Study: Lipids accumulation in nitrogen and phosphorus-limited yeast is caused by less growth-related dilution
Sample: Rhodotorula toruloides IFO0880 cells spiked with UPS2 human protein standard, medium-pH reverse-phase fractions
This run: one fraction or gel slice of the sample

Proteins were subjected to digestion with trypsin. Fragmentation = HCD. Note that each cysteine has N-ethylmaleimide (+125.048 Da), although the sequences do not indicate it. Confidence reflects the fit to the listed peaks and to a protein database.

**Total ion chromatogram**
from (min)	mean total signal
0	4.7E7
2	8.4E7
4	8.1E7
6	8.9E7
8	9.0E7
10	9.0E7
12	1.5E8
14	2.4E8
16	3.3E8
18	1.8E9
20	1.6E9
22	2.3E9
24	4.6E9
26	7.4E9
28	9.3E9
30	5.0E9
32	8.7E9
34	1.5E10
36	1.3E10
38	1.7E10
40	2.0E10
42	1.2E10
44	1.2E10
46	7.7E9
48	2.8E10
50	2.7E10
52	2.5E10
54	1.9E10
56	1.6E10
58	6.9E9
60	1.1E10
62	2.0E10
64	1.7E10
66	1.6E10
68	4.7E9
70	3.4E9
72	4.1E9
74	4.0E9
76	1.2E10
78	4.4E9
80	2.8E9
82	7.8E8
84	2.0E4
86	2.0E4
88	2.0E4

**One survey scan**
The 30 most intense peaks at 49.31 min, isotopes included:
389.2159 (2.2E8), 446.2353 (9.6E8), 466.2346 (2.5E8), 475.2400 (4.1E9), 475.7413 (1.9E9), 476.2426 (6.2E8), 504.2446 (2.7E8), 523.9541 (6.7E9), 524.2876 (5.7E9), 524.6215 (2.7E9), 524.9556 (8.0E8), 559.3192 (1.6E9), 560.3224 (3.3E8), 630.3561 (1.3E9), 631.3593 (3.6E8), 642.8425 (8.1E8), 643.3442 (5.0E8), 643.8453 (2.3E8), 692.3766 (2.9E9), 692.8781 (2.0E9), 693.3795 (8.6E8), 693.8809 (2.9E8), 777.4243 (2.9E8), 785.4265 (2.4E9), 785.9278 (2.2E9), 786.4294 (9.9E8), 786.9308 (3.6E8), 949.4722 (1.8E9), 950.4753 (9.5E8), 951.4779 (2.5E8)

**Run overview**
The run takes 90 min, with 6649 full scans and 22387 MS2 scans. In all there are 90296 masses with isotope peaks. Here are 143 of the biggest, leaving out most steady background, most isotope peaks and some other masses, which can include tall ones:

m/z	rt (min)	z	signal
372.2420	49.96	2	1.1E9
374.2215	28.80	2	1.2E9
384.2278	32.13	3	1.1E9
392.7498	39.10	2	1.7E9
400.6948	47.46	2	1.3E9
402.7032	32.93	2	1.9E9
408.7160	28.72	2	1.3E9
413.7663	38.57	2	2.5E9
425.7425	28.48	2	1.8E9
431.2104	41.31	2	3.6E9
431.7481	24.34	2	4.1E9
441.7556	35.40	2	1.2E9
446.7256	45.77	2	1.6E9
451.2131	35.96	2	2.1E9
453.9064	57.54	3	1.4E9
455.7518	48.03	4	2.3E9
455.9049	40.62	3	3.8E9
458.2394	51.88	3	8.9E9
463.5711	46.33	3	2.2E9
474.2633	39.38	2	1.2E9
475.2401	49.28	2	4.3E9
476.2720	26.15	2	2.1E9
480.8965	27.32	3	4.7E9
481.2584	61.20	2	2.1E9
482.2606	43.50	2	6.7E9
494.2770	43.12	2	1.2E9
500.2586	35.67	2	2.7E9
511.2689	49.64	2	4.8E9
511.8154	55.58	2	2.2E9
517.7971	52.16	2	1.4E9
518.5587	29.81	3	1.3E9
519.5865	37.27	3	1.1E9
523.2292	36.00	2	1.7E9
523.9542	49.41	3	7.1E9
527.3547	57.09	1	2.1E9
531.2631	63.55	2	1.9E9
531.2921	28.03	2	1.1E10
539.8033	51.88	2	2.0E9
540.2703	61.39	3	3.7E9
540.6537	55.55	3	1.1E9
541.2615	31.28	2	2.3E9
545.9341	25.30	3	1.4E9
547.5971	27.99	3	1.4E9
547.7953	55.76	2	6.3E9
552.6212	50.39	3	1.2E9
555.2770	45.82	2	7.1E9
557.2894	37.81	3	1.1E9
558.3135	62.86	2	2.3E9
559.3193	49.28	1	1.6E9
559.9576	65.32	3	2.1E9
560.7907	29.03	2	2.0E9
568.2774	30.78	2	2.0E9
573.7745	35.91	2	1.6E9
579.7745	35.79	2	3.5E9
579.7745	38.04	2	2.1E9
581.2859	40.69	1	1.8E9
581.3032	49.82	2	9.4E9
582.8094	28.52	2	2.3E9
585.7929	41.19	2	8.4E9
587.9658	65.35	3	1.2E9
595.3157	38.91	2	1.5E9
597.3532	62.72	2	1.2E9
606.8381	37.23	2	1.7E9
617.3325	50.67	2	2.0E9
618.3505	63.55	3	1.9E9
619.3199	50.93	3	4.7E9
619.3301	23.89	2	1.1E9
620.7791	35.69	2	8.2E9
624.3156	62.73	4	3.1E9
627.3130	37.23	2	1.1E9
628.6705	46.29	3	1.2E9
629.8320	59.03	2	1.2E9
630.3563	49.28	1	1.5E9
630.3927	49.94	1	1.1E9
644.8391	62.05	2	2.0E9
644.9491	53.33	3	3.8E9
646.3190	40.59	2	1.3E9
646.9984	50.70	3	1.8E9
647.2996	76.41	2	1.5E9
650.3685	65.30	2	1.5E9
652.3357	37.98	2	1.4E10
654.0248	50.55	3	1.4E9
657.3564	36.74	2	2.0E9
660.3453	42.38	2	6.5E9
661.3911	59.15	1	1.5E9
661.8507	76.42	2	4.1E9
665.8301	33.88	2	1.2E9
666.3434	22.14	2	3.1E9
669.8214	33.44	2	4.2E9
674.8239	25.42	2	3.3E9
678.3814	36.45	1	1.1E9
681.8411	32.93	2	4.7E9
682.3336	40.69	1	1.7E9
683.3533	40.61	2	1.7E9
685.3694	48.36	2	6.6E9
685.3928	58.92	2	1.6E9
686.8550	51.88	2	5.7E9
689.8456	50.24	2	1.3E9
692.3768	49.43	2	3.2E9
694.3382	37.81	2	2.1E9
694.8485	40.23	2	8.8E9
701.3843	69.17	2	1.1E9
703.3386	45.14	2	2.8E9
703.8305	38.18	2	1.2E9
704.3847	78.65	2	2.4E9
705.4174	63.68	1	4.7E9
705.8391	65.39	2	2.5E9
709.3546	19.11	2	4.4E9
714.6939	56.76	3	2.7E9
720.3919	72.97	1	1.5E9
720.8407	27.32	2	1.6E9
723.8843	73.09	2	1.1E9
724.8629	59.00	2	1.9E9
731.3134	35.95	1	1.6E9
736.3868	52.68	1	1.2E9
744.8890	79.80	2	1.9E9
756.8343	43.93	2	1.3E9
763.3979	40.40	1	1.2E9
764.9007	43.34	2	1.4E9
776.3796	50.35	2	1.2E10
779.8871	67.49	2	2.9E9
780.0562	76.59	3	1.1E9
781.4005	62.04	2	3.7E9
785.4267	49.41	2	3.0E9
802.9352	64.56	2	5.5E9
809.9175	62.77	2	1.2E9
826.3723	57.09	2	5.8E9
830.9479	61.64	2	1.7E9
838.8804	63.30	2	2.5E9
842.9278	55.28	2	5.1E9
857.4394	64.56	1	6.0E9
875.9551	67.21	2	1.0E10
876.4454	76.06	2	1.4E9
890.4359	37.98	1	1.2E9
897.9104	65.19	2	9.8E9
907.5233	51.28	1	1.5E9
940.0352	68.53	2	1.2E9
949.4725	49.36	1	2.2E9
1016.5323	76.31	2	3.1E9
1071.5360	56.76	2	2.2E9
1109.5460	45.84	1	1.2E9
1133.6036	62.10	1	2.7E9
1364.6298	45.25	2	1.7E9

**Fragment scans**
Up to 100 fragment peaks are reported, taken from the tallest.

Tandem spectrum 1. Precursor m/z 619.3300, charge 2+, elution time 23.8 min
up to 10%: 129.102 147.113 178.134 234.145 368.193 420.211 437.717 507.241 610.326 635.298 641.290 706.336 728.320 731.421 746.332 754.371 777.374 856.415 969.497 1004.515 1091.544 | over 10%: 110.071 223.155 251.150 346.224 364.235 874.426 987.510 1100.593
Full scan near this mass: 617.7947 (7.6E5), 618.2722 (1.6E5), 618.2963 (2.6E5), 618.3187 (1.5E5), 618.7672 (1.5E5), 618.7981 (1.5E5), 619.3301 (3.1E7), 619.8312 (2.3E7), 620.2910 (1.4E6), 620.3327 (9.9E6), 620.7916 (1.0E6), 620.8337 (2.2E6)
Best match: HLIPAAQSGESK
Estimated confidence: 99%
Protein: RHTO0S04e00562g1_1 (RHTO0S_04e00562g, A0A061AWI4)
Assigned peaks: {"147.113": "y1+", "234.145": "y2+", "420.211": "y4+", "507.241": "y5+", "635.298": "y6+", "706.336": "y7+", "777.374": "y8+", "874.426": "y9+", "437.717": "y9++", "987.510": "y10+", "1100.593": "y11+", "251.150": "b2+", "364.235": "b3+", "731.421": "b7+", "1004.515": "b10+", "1091.544": "b11+", "129.102": "y1-H2O+", "856.415": "y9-H2O+", "969.497": "y10-H2O+", "346.224": "b3-H2O+", "223.155": "a2+", "610.326": "parent-H2O++", "368.193": "PAAQ internal", "110.071": "Imm-H"}

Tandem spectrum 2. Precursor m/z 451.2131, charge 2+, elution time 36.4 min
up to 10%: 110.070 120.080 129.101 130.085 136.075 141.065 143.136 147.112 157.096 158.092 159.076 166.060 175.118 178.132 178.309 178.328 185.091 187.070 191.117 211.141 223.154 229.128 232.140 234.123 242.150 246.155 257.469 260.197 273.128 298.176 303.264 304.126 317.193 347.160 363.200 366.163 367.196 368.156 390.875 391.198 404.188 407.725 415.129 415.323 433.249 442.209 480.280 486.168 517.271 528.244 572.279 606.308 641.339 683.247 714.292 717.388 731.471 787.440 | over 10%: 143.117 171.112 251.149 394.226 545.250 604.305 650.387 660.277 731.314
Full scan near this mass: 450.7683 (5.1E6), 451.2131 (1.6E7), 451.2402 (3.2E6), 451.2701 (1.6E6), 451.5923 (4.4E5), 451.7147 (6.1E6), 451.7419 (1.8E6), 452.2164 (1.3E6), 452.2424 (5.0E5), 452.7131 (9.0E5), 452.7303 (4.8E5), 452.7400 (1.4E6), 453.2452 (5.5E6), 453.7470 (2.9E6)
Best match: GIADCAAR
Estimated confidence: 99%
Protein: ADP/ATP translocase (Rt10032_c19g6129, A0A511KP11)
Assigned peaks: {"175.118": "y1+", "246.155": "y2+", "317.193": "y3+", "545.250": "y4+", "273.128": "y4++", "660.277": "y5+", "731.314": "y6+", "366.163": "y6++", "171.112": "b2+", "242.150": "b3+", "158.092": "y1-NH3+", "229.128": "y2-NH3+", "714.292": "y6-NH3+", "143.117": "a2+", "442.209": "parent-H2O++", "159.076": "AD-CO internal", "187.070": "AD internal", "415.129": "ADC internal", "486.168": "ADCA internal"}

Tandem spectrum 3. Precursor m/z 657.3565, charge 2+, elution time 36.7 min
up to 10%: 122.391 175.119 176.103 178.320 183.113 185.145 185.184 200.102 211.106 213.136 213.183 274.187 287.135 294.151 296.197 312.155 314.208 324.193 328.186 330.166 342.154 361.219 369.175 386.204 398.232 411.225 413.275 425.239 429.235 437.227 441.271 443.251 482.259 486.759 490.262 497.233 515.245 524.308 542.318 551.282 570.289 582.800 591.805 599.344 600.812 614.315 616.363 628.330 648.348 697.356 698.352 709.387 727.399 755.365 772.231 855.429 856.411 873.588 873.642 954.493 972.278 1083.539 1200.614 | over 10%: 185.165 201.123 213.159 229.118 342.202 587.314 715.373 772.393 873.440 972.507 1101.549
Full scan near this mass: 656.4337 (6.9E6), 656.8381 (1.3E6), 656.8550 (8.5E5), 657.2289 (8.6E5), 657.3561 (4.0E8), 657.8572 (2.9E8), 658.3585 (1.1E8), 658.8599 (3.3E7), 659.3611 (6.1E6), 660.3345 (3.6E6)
Best match: IVEVTGQPESVR
Estimated confidence: 99%
Protein: BY PROTMAP: gi|647401354|emb|CDR47528.1| RHTO0S14e04896g1_1 [Rhodosporidium toruloides] (FGENESH: predicted gene_2.699, A0A0K3C7H8)
Assigned peaks: {"175.119": "y1+", "274.187": "y2+", "361.219": "y3+", "490.262": "y4+", "587.314": "y5+", "715.373": "y6+", "772.393": "y7+", "873.440": "y8+", "437.227": "y8++", "972.507": "y9+", "486.759": "y9++", "1101.549": "y10+", "551.282": "y10++", "1200.614": "y11+", "600.812": "y11++", "213.159": "b2+", "342.202": "b3+", "441.271": "b4+", "542.318": "b5+", "599.344": "b6+", "727.399": "b7+", "570.289": "y5-NH3+", "697.356": "y6-H2O+", "698.352": "y6-NH3+", "755.365": "y7-NH3+", "855.429": "y8-H2O+", "856.411": "y8-NH3+", "954.493": "y9-H2O+", "1083.539": "y10-H2O+", "591.805": "y11-H2O++", "324.193": "b3-H2O+", "524.308": "b5-H2O+", "709.387": "b7-H2O+", "185.165": "a2+", "314.208": "a3+", "413.275": "a4+", "648.348": "parent-H2O++", "183.113": "VT-H2O internal", "201.123": "VT internal", "211.106": "VE-H2O internal", "229.118": "VE internal", "287.135": "TGQ internal", "312.155": "EVT-H2O internal", "328.186": "VEV internal", "330.166": "EVT internal", "386.204": "VTGQ internal", "429.235": "VEVT internal"}

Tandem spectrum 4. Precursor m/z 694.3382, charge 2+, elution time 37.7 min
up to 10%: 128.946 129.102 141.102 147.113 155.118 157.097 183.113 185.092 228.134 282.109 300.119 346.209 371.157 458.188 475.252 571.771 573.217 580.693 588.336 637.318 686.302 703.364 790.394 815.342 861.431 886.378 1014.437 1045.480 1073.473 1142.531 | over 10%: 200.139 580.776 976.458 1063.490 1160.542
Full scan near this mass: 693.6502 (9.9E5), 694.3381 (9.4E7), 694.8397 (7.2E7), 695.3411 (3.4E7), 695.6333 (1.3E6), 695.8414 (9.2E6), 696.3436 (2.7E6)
Best match: NIPSDASDLEAQK
Estimated confidence: 99%
Protein: Cytidine deaminase-like protein (FGENESH: predicted gene_2.450, A0A0K3CA69)
Assigned peaks: {"147.113": "y1+", "346.209": "y3+", "475.252": "y4+", "588.336": "y5+", "703.364": "y6+", "790.394": "y7+", "861.431": "y8+", "976.458": "y9+", "1063.490": "y10+", "1160.542": "y11+", "580.776": "y11++", "637.318": "y12++", "228.134": "b2+", "129.102": "y1-H2O+", "1045.480": "y10-H2O+", "1142.531": "y11-H2O+", "571.771": "y11-H2O++", "200.139": "a2+", "157.097": "PS-CO internal", "185.092": "PS internal", "282.109": "PSD-H2O internal", "300.119": "PSD internal", "371.157": "PSDA internal", "458.188": "PSDAS internal", "573.217": "PSDASD internal"}

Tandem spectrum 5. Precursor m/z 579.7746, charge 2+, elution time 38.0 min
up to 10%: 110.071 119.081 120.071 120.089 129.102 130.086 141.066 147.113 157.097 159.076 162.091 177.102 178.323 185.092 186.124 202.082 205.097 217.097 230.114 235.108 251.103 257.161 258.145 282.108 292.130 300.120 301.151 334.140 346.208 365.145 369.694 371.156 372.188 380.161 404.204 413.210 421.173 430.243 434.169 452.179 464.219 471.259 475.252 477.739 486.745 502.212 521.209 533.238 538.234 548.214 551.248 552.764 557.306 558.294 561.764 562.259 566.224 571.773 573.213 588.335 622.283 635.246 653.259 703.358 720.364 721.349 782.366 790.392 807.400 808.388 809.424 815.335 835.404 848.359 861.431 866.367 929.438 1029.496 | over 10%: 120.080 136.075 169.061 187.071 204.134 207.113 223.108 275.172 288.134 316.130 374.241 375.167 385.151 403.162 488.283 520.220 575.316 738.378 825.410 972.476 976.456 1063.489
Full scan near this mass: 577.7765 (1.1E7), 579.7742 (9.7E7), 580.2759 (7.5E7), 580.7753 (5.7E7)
Best match: EGFSYSNVAGK
Estimated confidence: 99%
Protein: BY PROTMAP: gi|472581792|gb|EMS19507.1| translation initiation factor eIF-4B [Rhodosporidium toruloides NP11] gi|647402528|emb|CDR48761.1| RHTO0S20e00826g1_1 [Rhodosporidium toruloides] (FGENESH: predicted gene_15.31, A0A0K3CMK3)
Assigned peaks: {"147.113": "y1+", "204.134": "y2+", "275.172": "y3+", "374.241": "y4+", "488.283": "y5+", "575.316": "y6+", "738.378": "y7+", "369.694": "y7++", "825.410": "y8+", "413.210": "y8++", "972.476": "y9+", "486.745": "y9++", "1029.496": "y10+", "187.071": "b2+", "334.140": "b3+", "421.173": "b4+", "129.102": "y1-H2O+", "130.086": "y1-NH3+", "186.124": "y2-H2O+", "257.161": "y3-H2O+", "258.145": "y3-NH3+", "471.259": "y5-NH3+", "557.306": "y6-H2O+", "558.294": "y6-NH3+", "720.364": "y7-H2O+", "721.349": "y7-NH3+", "807.400": "y8-H2O+", "808.388": "y8-NH3+", "404.204": "y8-H2O++", "477.739": "y9-H2O++", "169.061": "b2-H2O+", "316.130": "b3-H2O+", "403.162": "b4-H2O+", "566.224": "b5-H2O+", "653.259": "b6-H2O+", "866.367": "b8-H2O+", "159.076": "a2+", "177.102": "GF-CO internal", "202.082": "SN internal", "205.097": "GF internal", "207.113": "FS-CO internal", "217.097": "FS-H2O internal", "223.108": "SY-CO internal", "235.108": "FS internal", "251.103": "SY internal", "292.130": "GFS internal", "301.151": "SNV internal", "365.145": "YSN internal", "372.188": "SNVA internal", "452.179": "SYSN internal", "120.080": "Imm-F", "136.075": "Imm-Y"}

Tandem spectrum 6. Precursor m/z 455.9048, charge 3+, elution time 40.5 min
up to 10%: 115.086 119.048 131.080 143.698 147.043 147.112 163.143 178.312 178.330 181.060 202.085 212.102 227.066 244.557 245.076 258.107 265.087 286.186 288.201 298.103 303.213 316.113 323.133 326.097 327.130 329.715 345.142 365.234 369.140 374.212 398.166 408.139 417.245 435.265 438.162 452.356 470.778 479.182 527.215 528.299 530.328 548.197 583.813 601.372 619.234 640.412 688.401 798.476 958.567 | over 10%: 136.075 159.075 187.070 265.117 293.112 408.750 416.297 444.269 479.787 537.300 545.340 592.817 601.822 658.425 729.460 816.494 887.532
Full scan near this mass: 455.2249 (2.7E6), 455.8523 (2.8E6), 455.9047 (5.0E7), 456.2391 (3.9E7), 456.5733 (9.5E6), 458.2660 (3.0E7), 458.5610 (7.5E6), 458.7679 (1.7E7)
Best match: YEDAASALEIRK
Estimated confidence: 99%
Protein: BY PROTMAP: gi|472581130|gb|EMS18879.1| 40S ribosomal protein s16 [Rhodosporidium toruloides NP11] gi|647402775|emb|CDR48975.1| RHTO0S22e00452g1_1 [Rhodosporidium toruloides] (FGENESH: predicted gene_15.194, A0A0K3CQR8)
Assigned peaks: {"147.112": "y1+", "303.213": "y2+", "416.297": "y3+", "545.340": "y4+", "658.425": "y5+", "329.715": "y5++", "729.460": "y6+", "365.234": "y6++", "816.494": "y7+", "408.750": "y7++", "887.532": "y8+", "444.269": "y8++", "958.567": "y9+", "479.787": "y9++", "537.300": "y10++", "601.822": "y11++", "293.112": "b2+", "408.139": "b3+", "286.186": "y2-NH3+", "640.412": "y5-H2O+", "798.476": "y7-H2O+", "435.265": "y8-H2O++", "470.778": "y9-H2O++", "528.299": "y10-H2O++", "592.817": "y11-H2O++", "619.234": "b6-H2O+", "265.117": "a2+", "131.080": "AS-CO internal", "159.075": "AS internal", "187.070": "DA internal", "227.066": "ED-H2O internal", "245.076": "ED internal", "258.107": "DAA internal", "298.103": "EDA-H2O internal", "316.113": "EDA internal", "345.142": "DAAS internal", "136.075": "Imm-Y"}

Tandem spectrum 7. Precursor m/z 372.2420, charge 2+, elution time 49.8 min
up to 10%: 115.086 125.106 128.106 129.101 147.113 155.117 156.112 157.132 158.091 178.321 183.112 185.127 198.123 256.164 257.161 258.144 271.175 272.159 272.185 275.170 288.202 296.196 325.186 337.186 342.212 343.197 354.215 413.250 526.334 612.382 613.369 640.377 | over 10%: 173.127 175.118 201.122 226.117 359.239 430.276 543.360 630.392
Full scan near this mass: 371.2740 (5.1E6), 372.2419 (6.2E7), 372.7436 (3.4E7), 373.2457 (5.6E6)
Best match: LSIAALR
Estimated confidence: 99%
Protein: 60S ribosomal protein l18 (Rt10032_c12g4689, A0A511KJW4)
Assigned peaks: {"175.118": "y1+", "288.202": "y2+", "359.239": "y3+", "430.276": "y4+", "543.360": "y5+", "272.185": "y5++", "630.392": "y6+", "201.122": "b2+", "158.091": "y1-NH3+", "271.175": "y2-NH3+", "342.212": "y3-NH3+", "413.250": "y4-NH3+", "526.334": "y5-NH3+", "612.382": "y6-H2O+", "613.369": "y6-NH3+", "183.112": "b2-H2O+", "296.196": "b3-H2O+", "173.127": "a2+", "157.132": "IA-CO internal", "185.127": "IA internal", "256.164": "IAA internal", "272.159": "SIA internal", "343.197": "SIAA internal"}

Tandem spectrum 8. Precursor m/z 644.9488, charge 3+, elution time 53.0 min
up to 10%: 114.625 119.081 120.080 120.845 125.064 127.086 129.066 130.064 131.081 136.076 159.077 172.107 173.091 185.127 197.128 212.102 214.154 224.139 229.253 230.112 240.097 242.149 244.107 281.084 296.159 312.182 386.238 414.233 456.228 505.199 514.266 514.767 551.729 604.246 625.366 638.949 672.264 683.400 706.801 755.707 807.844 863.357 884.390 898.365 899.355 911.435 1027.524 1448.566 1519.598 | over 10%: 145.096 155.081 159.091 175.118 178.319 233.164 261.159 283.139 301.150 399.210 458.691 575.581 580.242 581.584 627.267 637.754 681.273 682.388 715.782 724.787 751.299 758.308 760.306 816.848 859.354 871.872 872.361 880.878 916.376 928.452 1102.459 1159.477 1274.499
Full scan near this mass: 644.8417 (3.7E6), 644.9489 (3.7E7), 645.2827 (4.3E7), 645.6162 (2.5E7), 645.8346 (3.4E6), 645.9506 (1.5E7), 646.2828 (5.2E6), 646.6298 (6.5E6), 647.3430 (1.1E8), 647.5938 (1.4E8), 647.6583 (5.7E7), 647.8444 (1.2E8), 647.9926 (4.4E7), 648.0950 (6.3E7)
Best match: ATQLASSDGWGTMCSHR
Estimated confidence: 99%
Protein: phosphopyruvate hydratase (AAT19DRAFT_9037, A0A2T0AIZ8)
Assigned peaks: {"175.118": "y1+", "312.182": "y2+", "399.210": "y3+", "627.267": "y4+", "758.308": "y5+", "859.354": "y6+", "916.376": "y7+", "458.691": "y7++", "1102.459": "y8+", "551.729": "y8++", "1159.477": "y9+", "580.242": "y9++", "1274.499": "y10+", "637.754": "y10++", "681.273": "y11++", "1448.566": "y12+", "724.787": "y12++", "1519.598": "y13+", "760.306": "y13++", "816.848": "y14++", "880.878": "y15++", "173.091": "b2+", "301.150": "b3+", "414.233": "b4+", "898.365": "y7-H2O+", "899.355": "y7-NH3+", "672.264": "y11-H2O++", "715.782": "y12-H2O++", "751.299": "y13-H2O++", "807.844": "y14-H2O++", "871.872": "y15-H2O++", "872.361": "y15-NH3++", "155.081": "b2-H2O+", "283.139": "b3-H2O+", "145.096": "a2+", "386.238": "a4+", "638.949": "parent-H2O+++", "131.081": "AS-CO internal", "159.077": "AS internal", "185.127": "LA internal", "212.102": "TQ-H2O internal", "214.154": "QL-CO internal", "230.112": "TQ internal", "242.149": "QL internal", "244.107": "GW internal", "159.091": "Imm-W"}

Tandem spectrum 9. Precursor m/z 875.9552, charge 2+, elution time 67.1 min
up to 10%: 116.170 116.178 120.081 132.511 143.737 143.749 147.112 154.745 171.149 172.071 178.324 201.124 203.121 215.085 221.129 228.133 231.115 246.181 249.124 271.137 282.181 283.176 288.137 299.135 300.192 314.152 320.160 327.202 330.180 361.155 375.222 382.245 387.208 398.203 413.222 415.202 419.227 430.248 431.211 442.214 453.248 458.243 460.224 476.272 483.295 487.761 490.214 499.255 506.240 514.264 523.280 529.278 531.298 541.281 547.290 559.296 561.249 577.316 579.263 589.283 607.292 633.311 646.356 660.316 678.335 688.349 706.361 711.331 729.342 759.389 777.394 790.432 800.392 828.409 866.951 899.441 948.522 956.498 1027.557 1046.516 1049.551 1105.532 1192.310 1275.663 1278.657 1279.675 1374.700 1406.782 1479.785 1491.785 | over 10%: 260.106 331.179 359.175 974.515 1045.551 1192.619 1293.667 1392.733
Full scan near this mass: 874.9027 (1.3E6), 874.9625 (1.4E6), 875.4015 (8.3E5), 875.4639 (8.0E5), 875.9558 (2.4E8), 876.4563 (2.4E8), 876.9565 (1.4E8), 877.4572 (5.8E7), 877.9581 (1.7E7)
Best match: AGMVVTFAPSNVTTEVK
Estimated confidence: 99%
Protein: Elongation factor 1-alpha (AAT19DRAFT_12693, A0A2T0AH02)
Assigned peaks: {"147.112": "y1+", "246.181": "y2+", "375.222": "y3+", "476.272": "y4+", "577.316": "y5+", "790.432": "y7+", "974.515": "y9+", "487.761": "y9++", "1045.551": "y10+", "523.280": "y10++", "1192.619": "y11+", "1293.667": "y12+", "1392.733": "y13+", "1491.785": "y14+", "260.106": "b3+", "359.175": "b4+", "458.243": "b5+", "559.296": "b6+", "706.361": "b7+", "777.394": "b8+", "956.498": "y9-H2O+", "541.281": "b6-H2O+", "688.349": "b7-H2O+", "759.389": "b8-H2O+", "331.179": "a4+", "430.248": "a5+", "531.298": "a6+", "866.951": "parent-H2O++", "201.124": "VT internal", "203.121": "MV-CO internal", "221.129": "TF-CO internal", "231.115": "MV internal", "249.124": "TF internal", "282.181": "VVT-H2O internal", "288.137": "GMV internal", "299.135": "PSN internal", "300.192": "VVT internal", "320.160": "TFA internal", "387.208": "GMVV internal", "398.203": "PSNV internal", "419.227": "VTFA internal", "431.211": "VTTE internal", "120.081": "Imm-F"}

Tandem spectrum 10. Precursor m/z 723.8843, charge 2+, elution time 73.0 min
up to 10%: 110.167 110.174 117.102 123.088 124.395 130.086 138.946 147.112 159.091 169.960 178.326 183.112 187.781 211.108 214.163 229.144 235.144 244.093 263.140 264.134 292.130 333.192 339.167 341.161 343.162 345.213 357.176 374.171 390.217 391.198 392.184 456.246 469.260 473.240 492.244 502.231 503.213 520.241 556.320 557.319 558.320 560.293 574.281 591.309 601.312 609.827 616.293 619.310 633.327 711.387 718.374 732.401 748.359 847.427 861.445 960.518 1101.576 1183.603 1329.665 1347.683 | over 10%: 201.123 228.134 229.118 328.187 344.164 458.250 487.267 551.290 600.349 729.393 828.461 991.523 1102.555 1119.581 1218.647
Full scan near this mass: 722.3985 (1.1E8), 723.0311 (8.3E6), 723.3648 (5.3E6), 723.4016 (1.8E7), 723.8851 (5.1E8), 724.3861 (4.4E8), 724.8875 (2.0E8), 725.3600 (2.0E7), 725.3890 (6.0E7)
Best match: VEVQYVELPGWK
Estimated confidence: 99%
Protein: Adenylosuccinate synthetase (AAT19DRAFT_12170, A0A2T0AFH0)
Assigned peaks: {"147.112": "y1+", "333.192": "y2+", "390.217": "y3+", "487.267": "y4+", "600.349": "y5+", "729.393": "y6+", "828.461": "y7+", "991.523": "y8+", "1119.581": "y9+", "560.293": "y9++", "1218.647": "y10+", "609.827": "y10++", "1347.683": "y11+", "229.118": "b2+", "328.187": "b3+", "456.246": "b4+", "619.310": "b5+", "718.374": "b6+", "847.427": "b7+", "960.518": "b8+", "130.086": "y1-NH3+", "711.387": "y6-H2O+", "1101.576": "y9-H2O+", "1102.555": "y9-NH3+", "551.290": "y9-H2O++", "601.312": "y10-NH3++", "1329.665": "y11-H2O+", "211.108": "b2-H2O+", "201.123": "a2+", "228.134": "VQ internal", "235.144": "YV-CO internal", "263.140": "YV internal", "264.134": "QY-CO internal", "292.130": "QY internal", "339.167": "EVQ-H2O internal", "341.161": "PGW internal", "357.176": "EVQ internal", "374.171": "YVE-H2O internal", "391.198": "VQY internal", "392.184": "YVE internal", "520.241": "EVQY internal", "159.091": "Imm-W"}

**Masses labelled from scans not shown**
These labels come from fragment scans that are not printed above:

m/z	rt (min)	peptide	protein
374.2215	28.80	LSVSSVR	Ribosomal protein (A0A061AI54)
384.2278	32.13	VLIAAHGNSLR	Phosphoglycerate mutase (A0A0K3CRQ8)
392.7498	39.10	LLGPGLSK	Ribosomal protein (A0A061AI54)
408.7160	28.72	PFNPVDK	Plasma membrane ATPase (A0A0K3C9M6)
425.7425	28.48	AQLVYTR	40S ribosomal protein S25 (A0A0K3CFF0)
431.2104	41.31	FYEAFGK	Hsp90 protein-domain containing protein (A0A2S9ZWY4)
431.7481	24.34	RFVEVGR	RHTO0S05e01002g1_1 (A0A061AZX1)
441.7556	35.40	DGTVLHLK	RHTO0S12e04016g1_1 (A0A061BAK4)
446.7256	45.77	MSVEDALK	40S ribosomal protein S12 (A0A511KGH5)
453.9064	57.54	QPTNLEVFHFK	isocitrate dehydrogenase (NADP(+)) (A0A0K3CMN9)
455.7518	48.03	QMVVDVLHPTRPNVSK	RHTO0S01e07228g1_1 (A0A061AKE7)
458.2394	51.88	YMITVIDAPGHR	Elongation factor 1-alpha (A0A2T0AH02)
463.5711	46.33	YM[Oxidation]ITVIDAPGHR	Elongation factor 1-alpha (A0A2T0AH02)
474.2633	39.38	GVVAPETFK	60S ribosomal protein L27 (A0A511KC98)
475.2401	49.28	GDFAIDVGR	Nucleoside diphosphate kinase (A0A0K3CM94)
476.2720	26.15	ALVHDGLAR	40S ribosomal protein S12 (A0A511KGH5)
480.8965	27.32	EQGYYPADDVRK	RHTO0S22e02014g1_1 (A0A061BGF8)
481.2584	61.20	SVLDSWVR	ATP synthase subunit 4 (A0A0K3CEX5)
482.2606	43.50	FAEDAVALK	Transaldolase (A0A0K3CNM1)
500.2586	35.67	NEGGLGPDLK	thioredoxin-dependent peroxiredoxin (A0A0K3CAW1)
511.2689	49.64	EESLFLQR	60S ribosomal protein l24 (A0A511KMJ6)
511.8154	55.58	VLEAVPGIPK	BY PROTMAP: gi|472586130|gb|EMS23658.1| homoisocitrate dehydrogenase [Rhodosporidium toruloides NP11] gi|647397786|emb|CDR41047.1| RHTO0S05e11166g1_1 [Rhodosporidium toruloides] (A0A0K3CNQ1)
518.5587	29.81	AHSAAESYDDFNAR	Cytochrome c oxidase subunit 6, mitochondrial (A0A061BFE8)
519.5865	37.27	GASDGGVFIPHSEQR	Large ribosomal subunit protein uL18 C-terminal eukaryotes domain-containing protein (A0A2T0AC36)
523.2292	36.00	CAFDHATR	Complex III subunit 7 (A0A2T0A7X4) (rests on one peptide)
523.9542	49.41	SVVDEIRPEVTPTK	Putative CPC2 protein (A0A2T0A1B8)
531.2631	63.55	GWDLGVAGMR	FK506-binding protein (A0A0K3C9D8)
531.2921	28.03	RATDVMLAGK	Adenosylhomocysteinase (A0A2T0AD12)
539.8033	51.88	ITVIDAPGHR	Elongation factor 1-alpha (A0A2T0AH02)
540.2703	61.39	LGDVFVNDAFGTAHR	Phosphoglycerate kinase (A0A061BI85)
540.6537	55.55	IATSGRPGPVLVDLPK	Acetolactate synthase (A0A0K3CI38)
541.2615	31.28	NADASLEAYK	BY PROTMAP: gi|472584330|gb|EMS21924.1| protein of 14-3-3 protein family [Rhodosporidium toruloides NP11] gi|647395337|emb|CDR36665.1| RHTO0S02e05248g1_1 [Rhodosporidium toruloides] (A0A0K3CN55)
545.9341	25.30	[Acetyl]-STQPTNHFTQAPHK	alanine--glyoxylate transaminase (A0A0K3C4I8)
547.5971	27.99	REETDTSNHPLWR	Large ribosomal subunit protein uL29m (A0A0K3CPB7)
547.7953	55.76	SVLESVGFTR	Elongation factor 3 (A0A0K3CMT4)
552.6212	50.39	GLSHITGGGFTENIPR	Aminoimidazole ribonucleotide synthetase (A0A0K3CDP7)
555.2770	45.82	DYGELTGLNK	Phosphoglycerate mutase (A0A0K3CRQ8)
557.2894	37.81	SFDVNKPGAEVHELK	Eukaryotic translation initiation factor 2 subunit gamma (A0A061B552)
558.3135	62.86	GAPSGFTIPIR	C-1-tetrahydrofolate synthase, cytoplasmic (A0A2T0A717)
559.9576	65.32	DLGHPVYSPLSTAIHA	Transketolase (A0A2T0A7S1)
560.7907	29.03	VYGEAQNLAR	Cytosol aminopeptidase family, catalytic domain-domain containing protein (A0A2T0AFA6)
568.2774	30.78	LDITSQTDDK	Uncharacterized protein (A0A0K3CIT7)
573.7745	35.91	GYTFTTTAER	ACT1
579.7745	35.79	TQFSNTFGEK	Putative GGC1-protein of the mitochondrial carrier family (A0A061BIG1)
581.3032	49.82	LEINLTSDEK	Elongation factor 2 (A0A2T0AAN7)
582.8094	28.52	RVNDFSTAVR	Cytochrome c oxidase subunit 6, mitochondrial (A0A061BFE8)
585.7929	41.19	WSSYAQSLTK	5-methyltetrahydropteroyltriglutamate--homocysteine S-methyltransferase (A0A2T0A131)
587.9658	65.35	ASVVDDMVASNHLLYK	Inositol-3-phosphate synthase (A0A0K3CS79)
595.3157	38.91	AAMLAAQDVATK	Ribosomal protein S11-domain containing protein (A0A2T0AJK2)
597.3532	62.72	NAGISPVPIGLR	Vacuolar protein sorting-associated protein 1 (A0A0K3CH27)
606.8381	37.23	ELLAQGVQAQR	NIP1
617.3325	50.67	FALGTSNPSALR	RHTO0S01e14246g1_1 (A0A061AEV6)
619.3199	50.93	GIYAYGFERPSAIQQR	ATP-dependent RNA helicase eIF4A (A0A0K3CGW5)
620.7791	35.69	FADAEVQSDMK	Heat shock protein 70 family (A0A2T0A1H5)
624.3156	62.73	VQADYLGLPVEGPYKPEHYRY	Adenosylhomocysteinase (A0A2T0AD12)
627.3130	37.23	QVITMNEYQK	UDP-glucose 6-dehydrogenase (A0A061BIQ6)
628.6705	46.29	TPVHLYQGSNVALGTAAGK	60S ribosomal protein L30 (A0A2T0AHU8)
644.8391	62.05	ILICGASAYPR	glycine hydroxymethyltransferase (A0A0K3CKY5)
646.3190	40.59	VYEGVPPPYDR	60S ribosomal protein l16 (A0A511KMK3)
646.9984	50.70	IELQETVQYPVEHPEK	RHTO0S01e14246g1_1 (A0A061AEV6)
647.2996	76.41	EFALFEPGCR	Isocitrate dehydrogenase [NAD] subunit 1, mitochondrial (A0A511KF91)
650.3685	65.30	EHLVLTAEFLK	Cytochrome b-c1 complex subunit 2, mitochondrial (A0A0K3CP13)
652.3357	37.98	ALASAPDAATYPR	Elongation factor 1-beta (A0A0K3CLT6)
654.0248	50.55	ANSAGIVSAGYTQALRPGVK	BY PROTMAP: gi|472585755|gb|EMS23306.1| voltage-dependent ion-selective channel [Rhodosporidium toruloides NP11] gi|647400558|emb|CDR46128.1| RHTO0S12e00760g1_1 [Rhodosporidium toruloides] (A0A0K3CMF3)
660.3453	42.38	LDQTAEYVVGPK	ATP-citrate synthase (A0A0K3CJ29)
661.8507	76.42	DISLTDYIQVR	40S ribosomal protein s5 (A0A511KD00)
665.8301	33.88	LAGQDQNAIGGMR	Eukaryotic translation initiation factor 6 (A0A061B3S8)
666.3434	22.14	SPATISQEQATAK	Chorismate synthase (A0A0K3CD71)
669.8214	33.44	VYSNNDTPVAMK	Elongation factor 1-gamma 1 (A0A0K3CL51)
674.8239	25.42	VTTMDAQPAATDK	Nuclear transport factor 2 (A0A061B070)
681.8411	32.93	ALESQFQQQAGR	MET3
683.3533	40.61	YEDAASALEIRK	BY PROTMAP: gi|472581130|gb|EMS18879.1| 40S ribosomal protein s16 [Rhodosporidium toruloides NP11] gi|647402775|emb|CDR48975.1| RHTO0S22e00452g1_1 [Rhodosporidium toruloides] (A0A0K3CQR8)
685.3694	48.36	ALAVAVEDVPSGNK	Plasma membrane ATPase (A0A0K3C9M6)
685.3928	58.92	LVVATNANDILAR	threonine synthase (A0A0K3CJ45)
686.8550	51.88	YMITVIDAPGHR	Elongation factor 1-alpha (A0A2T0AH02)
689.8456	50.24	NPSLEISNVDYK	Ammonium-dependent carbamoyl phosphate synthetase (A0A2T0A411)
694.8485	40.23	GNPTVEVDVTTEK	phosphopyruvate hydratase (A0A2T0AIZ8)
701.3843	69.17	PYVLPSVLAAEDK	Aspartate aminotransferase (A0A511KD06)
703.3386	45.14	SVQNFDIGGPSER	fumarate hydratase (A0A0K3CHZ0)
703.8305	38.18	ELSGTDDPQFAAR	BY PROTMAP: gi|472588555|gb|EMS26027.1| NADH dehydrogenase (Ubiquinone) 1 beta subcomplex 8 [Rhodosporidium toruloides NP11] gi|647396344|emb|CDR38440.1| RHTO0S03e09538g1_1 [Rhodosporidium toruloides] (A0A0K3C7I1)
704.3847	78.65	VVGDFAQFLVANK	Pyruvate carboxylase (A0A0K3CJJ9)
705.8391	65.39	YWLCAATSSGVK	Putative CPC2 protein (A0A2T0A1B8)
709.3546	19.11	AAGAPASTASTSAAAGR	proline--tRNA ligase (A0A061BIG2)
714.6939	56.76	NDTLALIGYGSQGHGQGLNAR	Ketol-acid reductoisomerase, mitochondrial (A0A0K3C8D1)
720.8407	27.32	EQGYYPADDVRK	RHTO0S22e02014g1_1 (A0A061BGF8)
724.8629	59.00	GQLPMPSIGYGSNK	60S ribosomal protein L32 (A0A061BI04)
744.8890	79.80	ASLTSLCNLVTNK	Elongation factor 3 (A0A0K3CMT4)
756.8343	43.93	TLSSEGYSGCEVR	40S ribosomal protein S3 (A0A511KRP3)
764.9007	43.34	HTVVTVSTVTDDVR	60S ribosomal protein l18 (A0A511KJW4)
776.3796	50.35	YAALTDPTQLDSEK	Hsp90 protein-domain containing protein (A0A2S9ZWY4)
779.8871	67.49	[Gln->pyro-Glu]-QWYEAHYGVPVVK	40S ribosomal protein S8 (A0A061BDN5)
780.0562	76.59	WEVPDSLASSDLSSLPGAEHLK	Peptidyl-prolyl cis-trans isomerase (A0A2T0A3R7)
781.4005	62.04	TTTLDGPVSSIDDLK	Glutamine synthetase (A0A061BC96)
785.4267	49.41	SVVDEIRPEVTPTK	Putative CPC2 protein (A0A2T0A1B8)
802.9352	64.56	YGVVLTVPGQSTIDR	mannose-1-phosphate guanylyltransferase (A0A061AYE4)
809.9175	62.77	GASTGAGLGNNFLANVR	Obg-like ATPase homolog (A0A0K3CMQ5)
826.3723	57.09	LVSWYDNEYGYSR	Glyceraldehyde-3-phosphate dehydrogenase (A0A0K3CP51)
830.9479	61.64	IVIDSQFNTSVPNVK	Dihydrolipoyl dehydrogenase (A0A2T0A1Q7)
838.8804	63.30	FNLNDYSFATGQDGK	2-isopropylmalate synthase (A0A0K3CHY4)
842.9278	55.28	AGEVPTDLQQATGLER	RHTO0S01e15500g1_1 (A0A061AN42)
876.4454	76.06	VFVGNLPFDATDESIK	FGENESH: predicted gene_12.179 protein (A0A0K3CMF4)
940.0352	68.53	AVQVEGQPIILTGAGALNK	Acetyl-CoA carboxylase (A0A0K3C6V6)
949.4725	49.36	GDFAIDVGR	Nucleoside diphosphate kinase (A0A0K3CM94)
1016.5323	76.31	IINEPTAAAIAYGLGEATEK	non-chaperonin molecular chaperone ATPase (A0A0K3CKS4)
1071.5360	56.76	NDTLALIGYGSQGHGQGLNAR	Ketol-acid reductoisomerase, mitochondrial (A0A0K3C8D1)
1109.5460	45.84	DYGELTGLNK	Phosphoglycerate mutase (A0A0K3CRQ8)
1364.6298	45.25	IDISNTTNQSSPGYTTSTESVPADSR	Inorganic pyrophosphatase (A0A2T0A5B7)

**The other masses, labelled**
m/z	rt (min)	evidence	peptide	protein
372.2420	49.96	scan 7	LSIAALR	60S ribosomal protein l18 (A0A511KJW4)
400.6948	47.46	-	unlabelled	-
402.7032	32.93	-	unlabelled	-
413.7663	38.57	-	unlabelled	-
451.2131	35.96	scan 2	GIADCAAR	ADP/ATP translocase (A0A511KP11)
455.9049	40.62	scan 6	YEDAASALEIRK	BY PROTMAP: gi|472581130|gb|EMS18879.1| 40S ribosomal protein s16 [Rhodosporidium toruloides NP11] gi|647402775|emb|CDR48975.1| RHTO0S22e00452g1_1 [Rhodosporidium toruloides] (A0A0K3CQR8)
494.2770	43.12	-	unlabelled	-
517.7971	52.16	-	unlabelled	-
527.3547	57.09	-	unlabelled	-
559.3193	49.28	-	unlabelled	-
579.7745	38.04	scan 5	EGFSYSNVAGK	BY PROTMAP: gi|472581792|gb|EMS19507.1| translation initiation factor eIF-4B [Rhodosporidium toruloides NP11] gi|647402528|emb|CDR48761.1| RHTO0S20e00826g1_1 [Rhodosporidium toruloides] (A0A0K3CMK3)
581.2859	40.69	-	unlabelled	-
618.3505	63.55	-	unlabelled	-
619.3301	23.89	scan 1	HLIPAAQSGESK	RHTO0S04e00562g1_1 (A0A061AWI4)
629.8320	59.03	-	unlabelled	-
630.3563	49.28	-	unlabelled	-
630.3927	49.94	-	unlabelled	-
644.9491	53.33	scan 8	ATQLASSDGWGTMCSHR	phosphopyruvate hydratase (A0A2T0AIZ8)
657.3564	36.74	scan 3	IVEVTGQPESVR	BY PROTMAP: gi|647401354|emb|CDR47528.1| RHTO0S14e04896g1_1 [Rhodosporidium toruloides] (A0A0K3C7H8)
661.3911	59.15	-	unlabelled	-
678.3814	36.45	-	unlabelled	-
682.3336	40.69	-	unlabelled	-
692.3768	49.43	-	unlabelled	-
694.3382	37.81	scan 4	NIPSDASDLEAQK	Cytidine deaminase-like protein (A0A0K3CA69)
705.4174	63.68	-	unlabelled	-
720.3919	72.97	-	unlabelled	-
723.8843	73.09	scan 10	VEVQYVELPGWK	Adenylosuccinate synthetase (A0A2T0AFH0)
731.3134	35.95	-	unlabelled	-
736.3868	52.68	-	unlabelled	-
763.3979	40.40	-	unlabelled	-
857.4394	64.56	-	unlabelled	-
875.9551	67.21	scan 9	AGMVVTFAPSNVTTEVK	Elongation factor 1-alpha (A0A2T0AH02)
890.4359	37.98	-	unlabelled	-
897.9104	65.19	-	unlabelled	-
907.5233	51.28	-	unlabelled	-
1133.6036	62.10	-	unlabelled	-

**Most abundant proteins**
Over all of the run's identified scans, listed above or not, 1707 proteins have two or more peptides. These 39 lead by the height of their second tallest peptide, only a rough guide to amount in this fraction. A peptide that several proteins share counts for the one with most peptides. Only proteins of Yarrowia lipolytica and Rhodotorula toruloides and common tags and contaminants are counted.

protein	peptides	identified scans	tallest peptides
Elongation factor 1-alpha (AAT19DRAFT_12693, A0A2T0AH02)	30	158	1.0E10 8.9E9 2.0E9
phosphopyruvate hydratase (AAT19DRAFT_9037, A0A2T0AIZ8)	16	57	8.8E9 3.8E9 4.9E8
Hsp90 protein-domain containing protein (AAT19DRAFT_11492, A0A2S9ZWY4)	26	50	1.2E10 3.6E9 1.9E8
Adenosylhomocysteinase (AAT19DRAFT_12912, A0A2T0AD12)	14	34	1.1E10 3.1E9 2.8E8
Putative CPC2 protein (AAT19DRAFT_9909, A0A2T0A1B8)	12	36	7.1E9 2.5E9 1.0E9
Elongation factor 3 (FGENESH: predicted gene_12.28, A0A0K3CMT4)	30	50	6.3E9 1.9E9 4.5E8
RHTO0S01e14246g1_1 (RHTO0S_01e14246g, A0A061AEV6)	11	20	2.0E9 1.8E9 4.5E8
40S ribosomal protein S12 (Rt10032_c07g3032, A0A511KGH5)	4	15	2.1E9 1.6E9 8.4E8
Plasma membrane ATPase (FGENESH: predicted gene_4.96, A0A0K3C9M6)	18	44	6.6E9 1.3E9 6.0E8
Cytochrome c oxidase subunit 6, mitochondrial (RHTO0S_19e02300g, A0A061BFE8)	3	7	2.3E9 1.3E9 1.7E7
Ribosomal protein (AAT19DRAFT_16003, A0A061AI54)	3	8	1.7E9 1.2E9 9.5E8
Phosphoglycerate mutase (FGENESH: predicted gene_11.198, A0A0K3CRQ8)	13	26	7.1E9 1.1E9 8.0E8
60S ribosomal protein l18 (Rt10032_c12g4689, A0A511KJW4)	7	19	1.4E9 1.1E9 3.0E7
Acetyl-CoA carboxylase (FGENESH: predicted gene_1.238, A0A0K3C6V6)	15	26	1.2E9 1.0E9 4.8E8
Putative GGC1-protein of the mitochondrial carrier family (AAT19DRAFT_13757, A0A061BIG1)	6	7	3.5E9 1.0E9 1.2E8
glycine hydroxymethyltransferase (FGENESH: predicted gene_10.321, A0A0K3CKY5)	12	13	2.0E9 9.6E8 1.6E8
40S ribosomal protein s5 (Rt10032_c05g2268, A0A511KD00)	6	13	4.1E9 9.4E8 1.1E8
RHTO0S01e15500g1_1 (RHTO0S_01e15500g, A0A061AN42)	3	13	5.1E9 9.2E8 3.2E7
Eukaryotic translation initiation factor 3 subunit C (NIP1, A0A2T0AEI7)	5	6	1.7E9 9.2E8 7.8E8
Sulfide:quinone oxidoreductase, mitochondrial (AAT19DRAFT_13564, A0A2T0ABX1)	8	17	9.5E8 9.0E8 4.1E7
arginine--tRNA ligase (FGENESH: predicted gene_12.5, A0A0K3CJX9)	6	12	9.8E8 8.7E8 6.2E7
Cytosol aminopeptidase family, catalytic domain-domain containing protein (AAT19DRAFT_12096, A0A2T0AFA6)	8	14	2.0E9 8.6E8 5.1E7
BY PROTMAP: gi|647401354|emb|CDR47528.1| RHTO0S14e04896g1_1 [Rhodosporidium toruloides] (FGENESH: predicted gene_2.699, A0A0K3C7H8)	7	12	2.0E9 8.5E8 5.1E8
RHTO0S22e02014g1_1 (RHTO0S_22e02014g, A0A061BGF8)	13	26	4.7E9 8.1E8 4.8E8
40S ribosomal protein S3 (Rt10032_c19g6211, A0A511KRP3)	12	31	1.3E9 7.7E8 1.0E8
Acetolactate synthase (FGENESH: predicted gene_7.528, A0A0K3CI38)	12	26	1.1E9 7.5E8 2.4E8
isocitrate dehydrogenase (NADP(+)) (FGENESH: predicted gene_15.66, A0A0K3CMN9)	10	20	1.4E9 7.1E8 6.8E7
Cytochrome b-c1 complex subunit 2, mitochondrial (FGENESH: predicted gene_17.68, A0A0K3CP13)	14	39	1.5E9 7.0E8 3.1E8
Ammonium-dependent carbamoyl phosphate synthetase (AAT19DRAFT_16681, A0A2T0A411)	23	40	1.3E9 6.9E8 5.4E8
UDP-glucose 6-dehydrogenase (FGENESH: predicted gene_18.7, A0A061BIQ6)	4	5	1.1E9 6.9E8 1.1E7
Large ribosomal subunit protein uL18 C-terminal eukaryotes domain-containing protein (AAT19DRAFT_13610, A0A2T0AC36)	13	47	1.1E9 6.7E8 1.8E8
Heat shock protein 70 family (AAT19DRAFT_9983, A0A2T0A1H5)	16	60	8.2E9 6.6E8 3.9E8
mannose-1-phosphate guanylyltransferase (FGENESH: predicted gene_6.417, A0A061AYE4)	9	31	5.5E9 6.6E8 1.6E8
Aspartate aminotransferase (Rt10032_c05g2275, A0A511KD06)	5	9	1.1E9 6.3E8 3.8E8
Transketolase (AAT19DRAFT_15631, A0A2T0A7S1)	17	29	2.1E9 6.2E8 2.5E8
ATP-dependent RNA helicase eIF4A (FGENESH: predicted gene_4.63, A0A0K3CGW5)	14	22	4.7E9 6.2E8 5.3E8
60S ribosomal protein L32 (FGENESH: predicted gene_2.701, A0A061BI04)	5	37	1.9E9 6.1E8 2.0E7
non-chaperonin molecular chaperone ATPase (FGENESH: predicted gene_9.267, A0A0K3CKS4)	20	39	3.1E9 5.9E8 1.8E8
ATP synthase subunit alpha (AAT19DRAFT_16359, A0A2T0A358)	13	33	7.0E9 5.7E8 1.8E8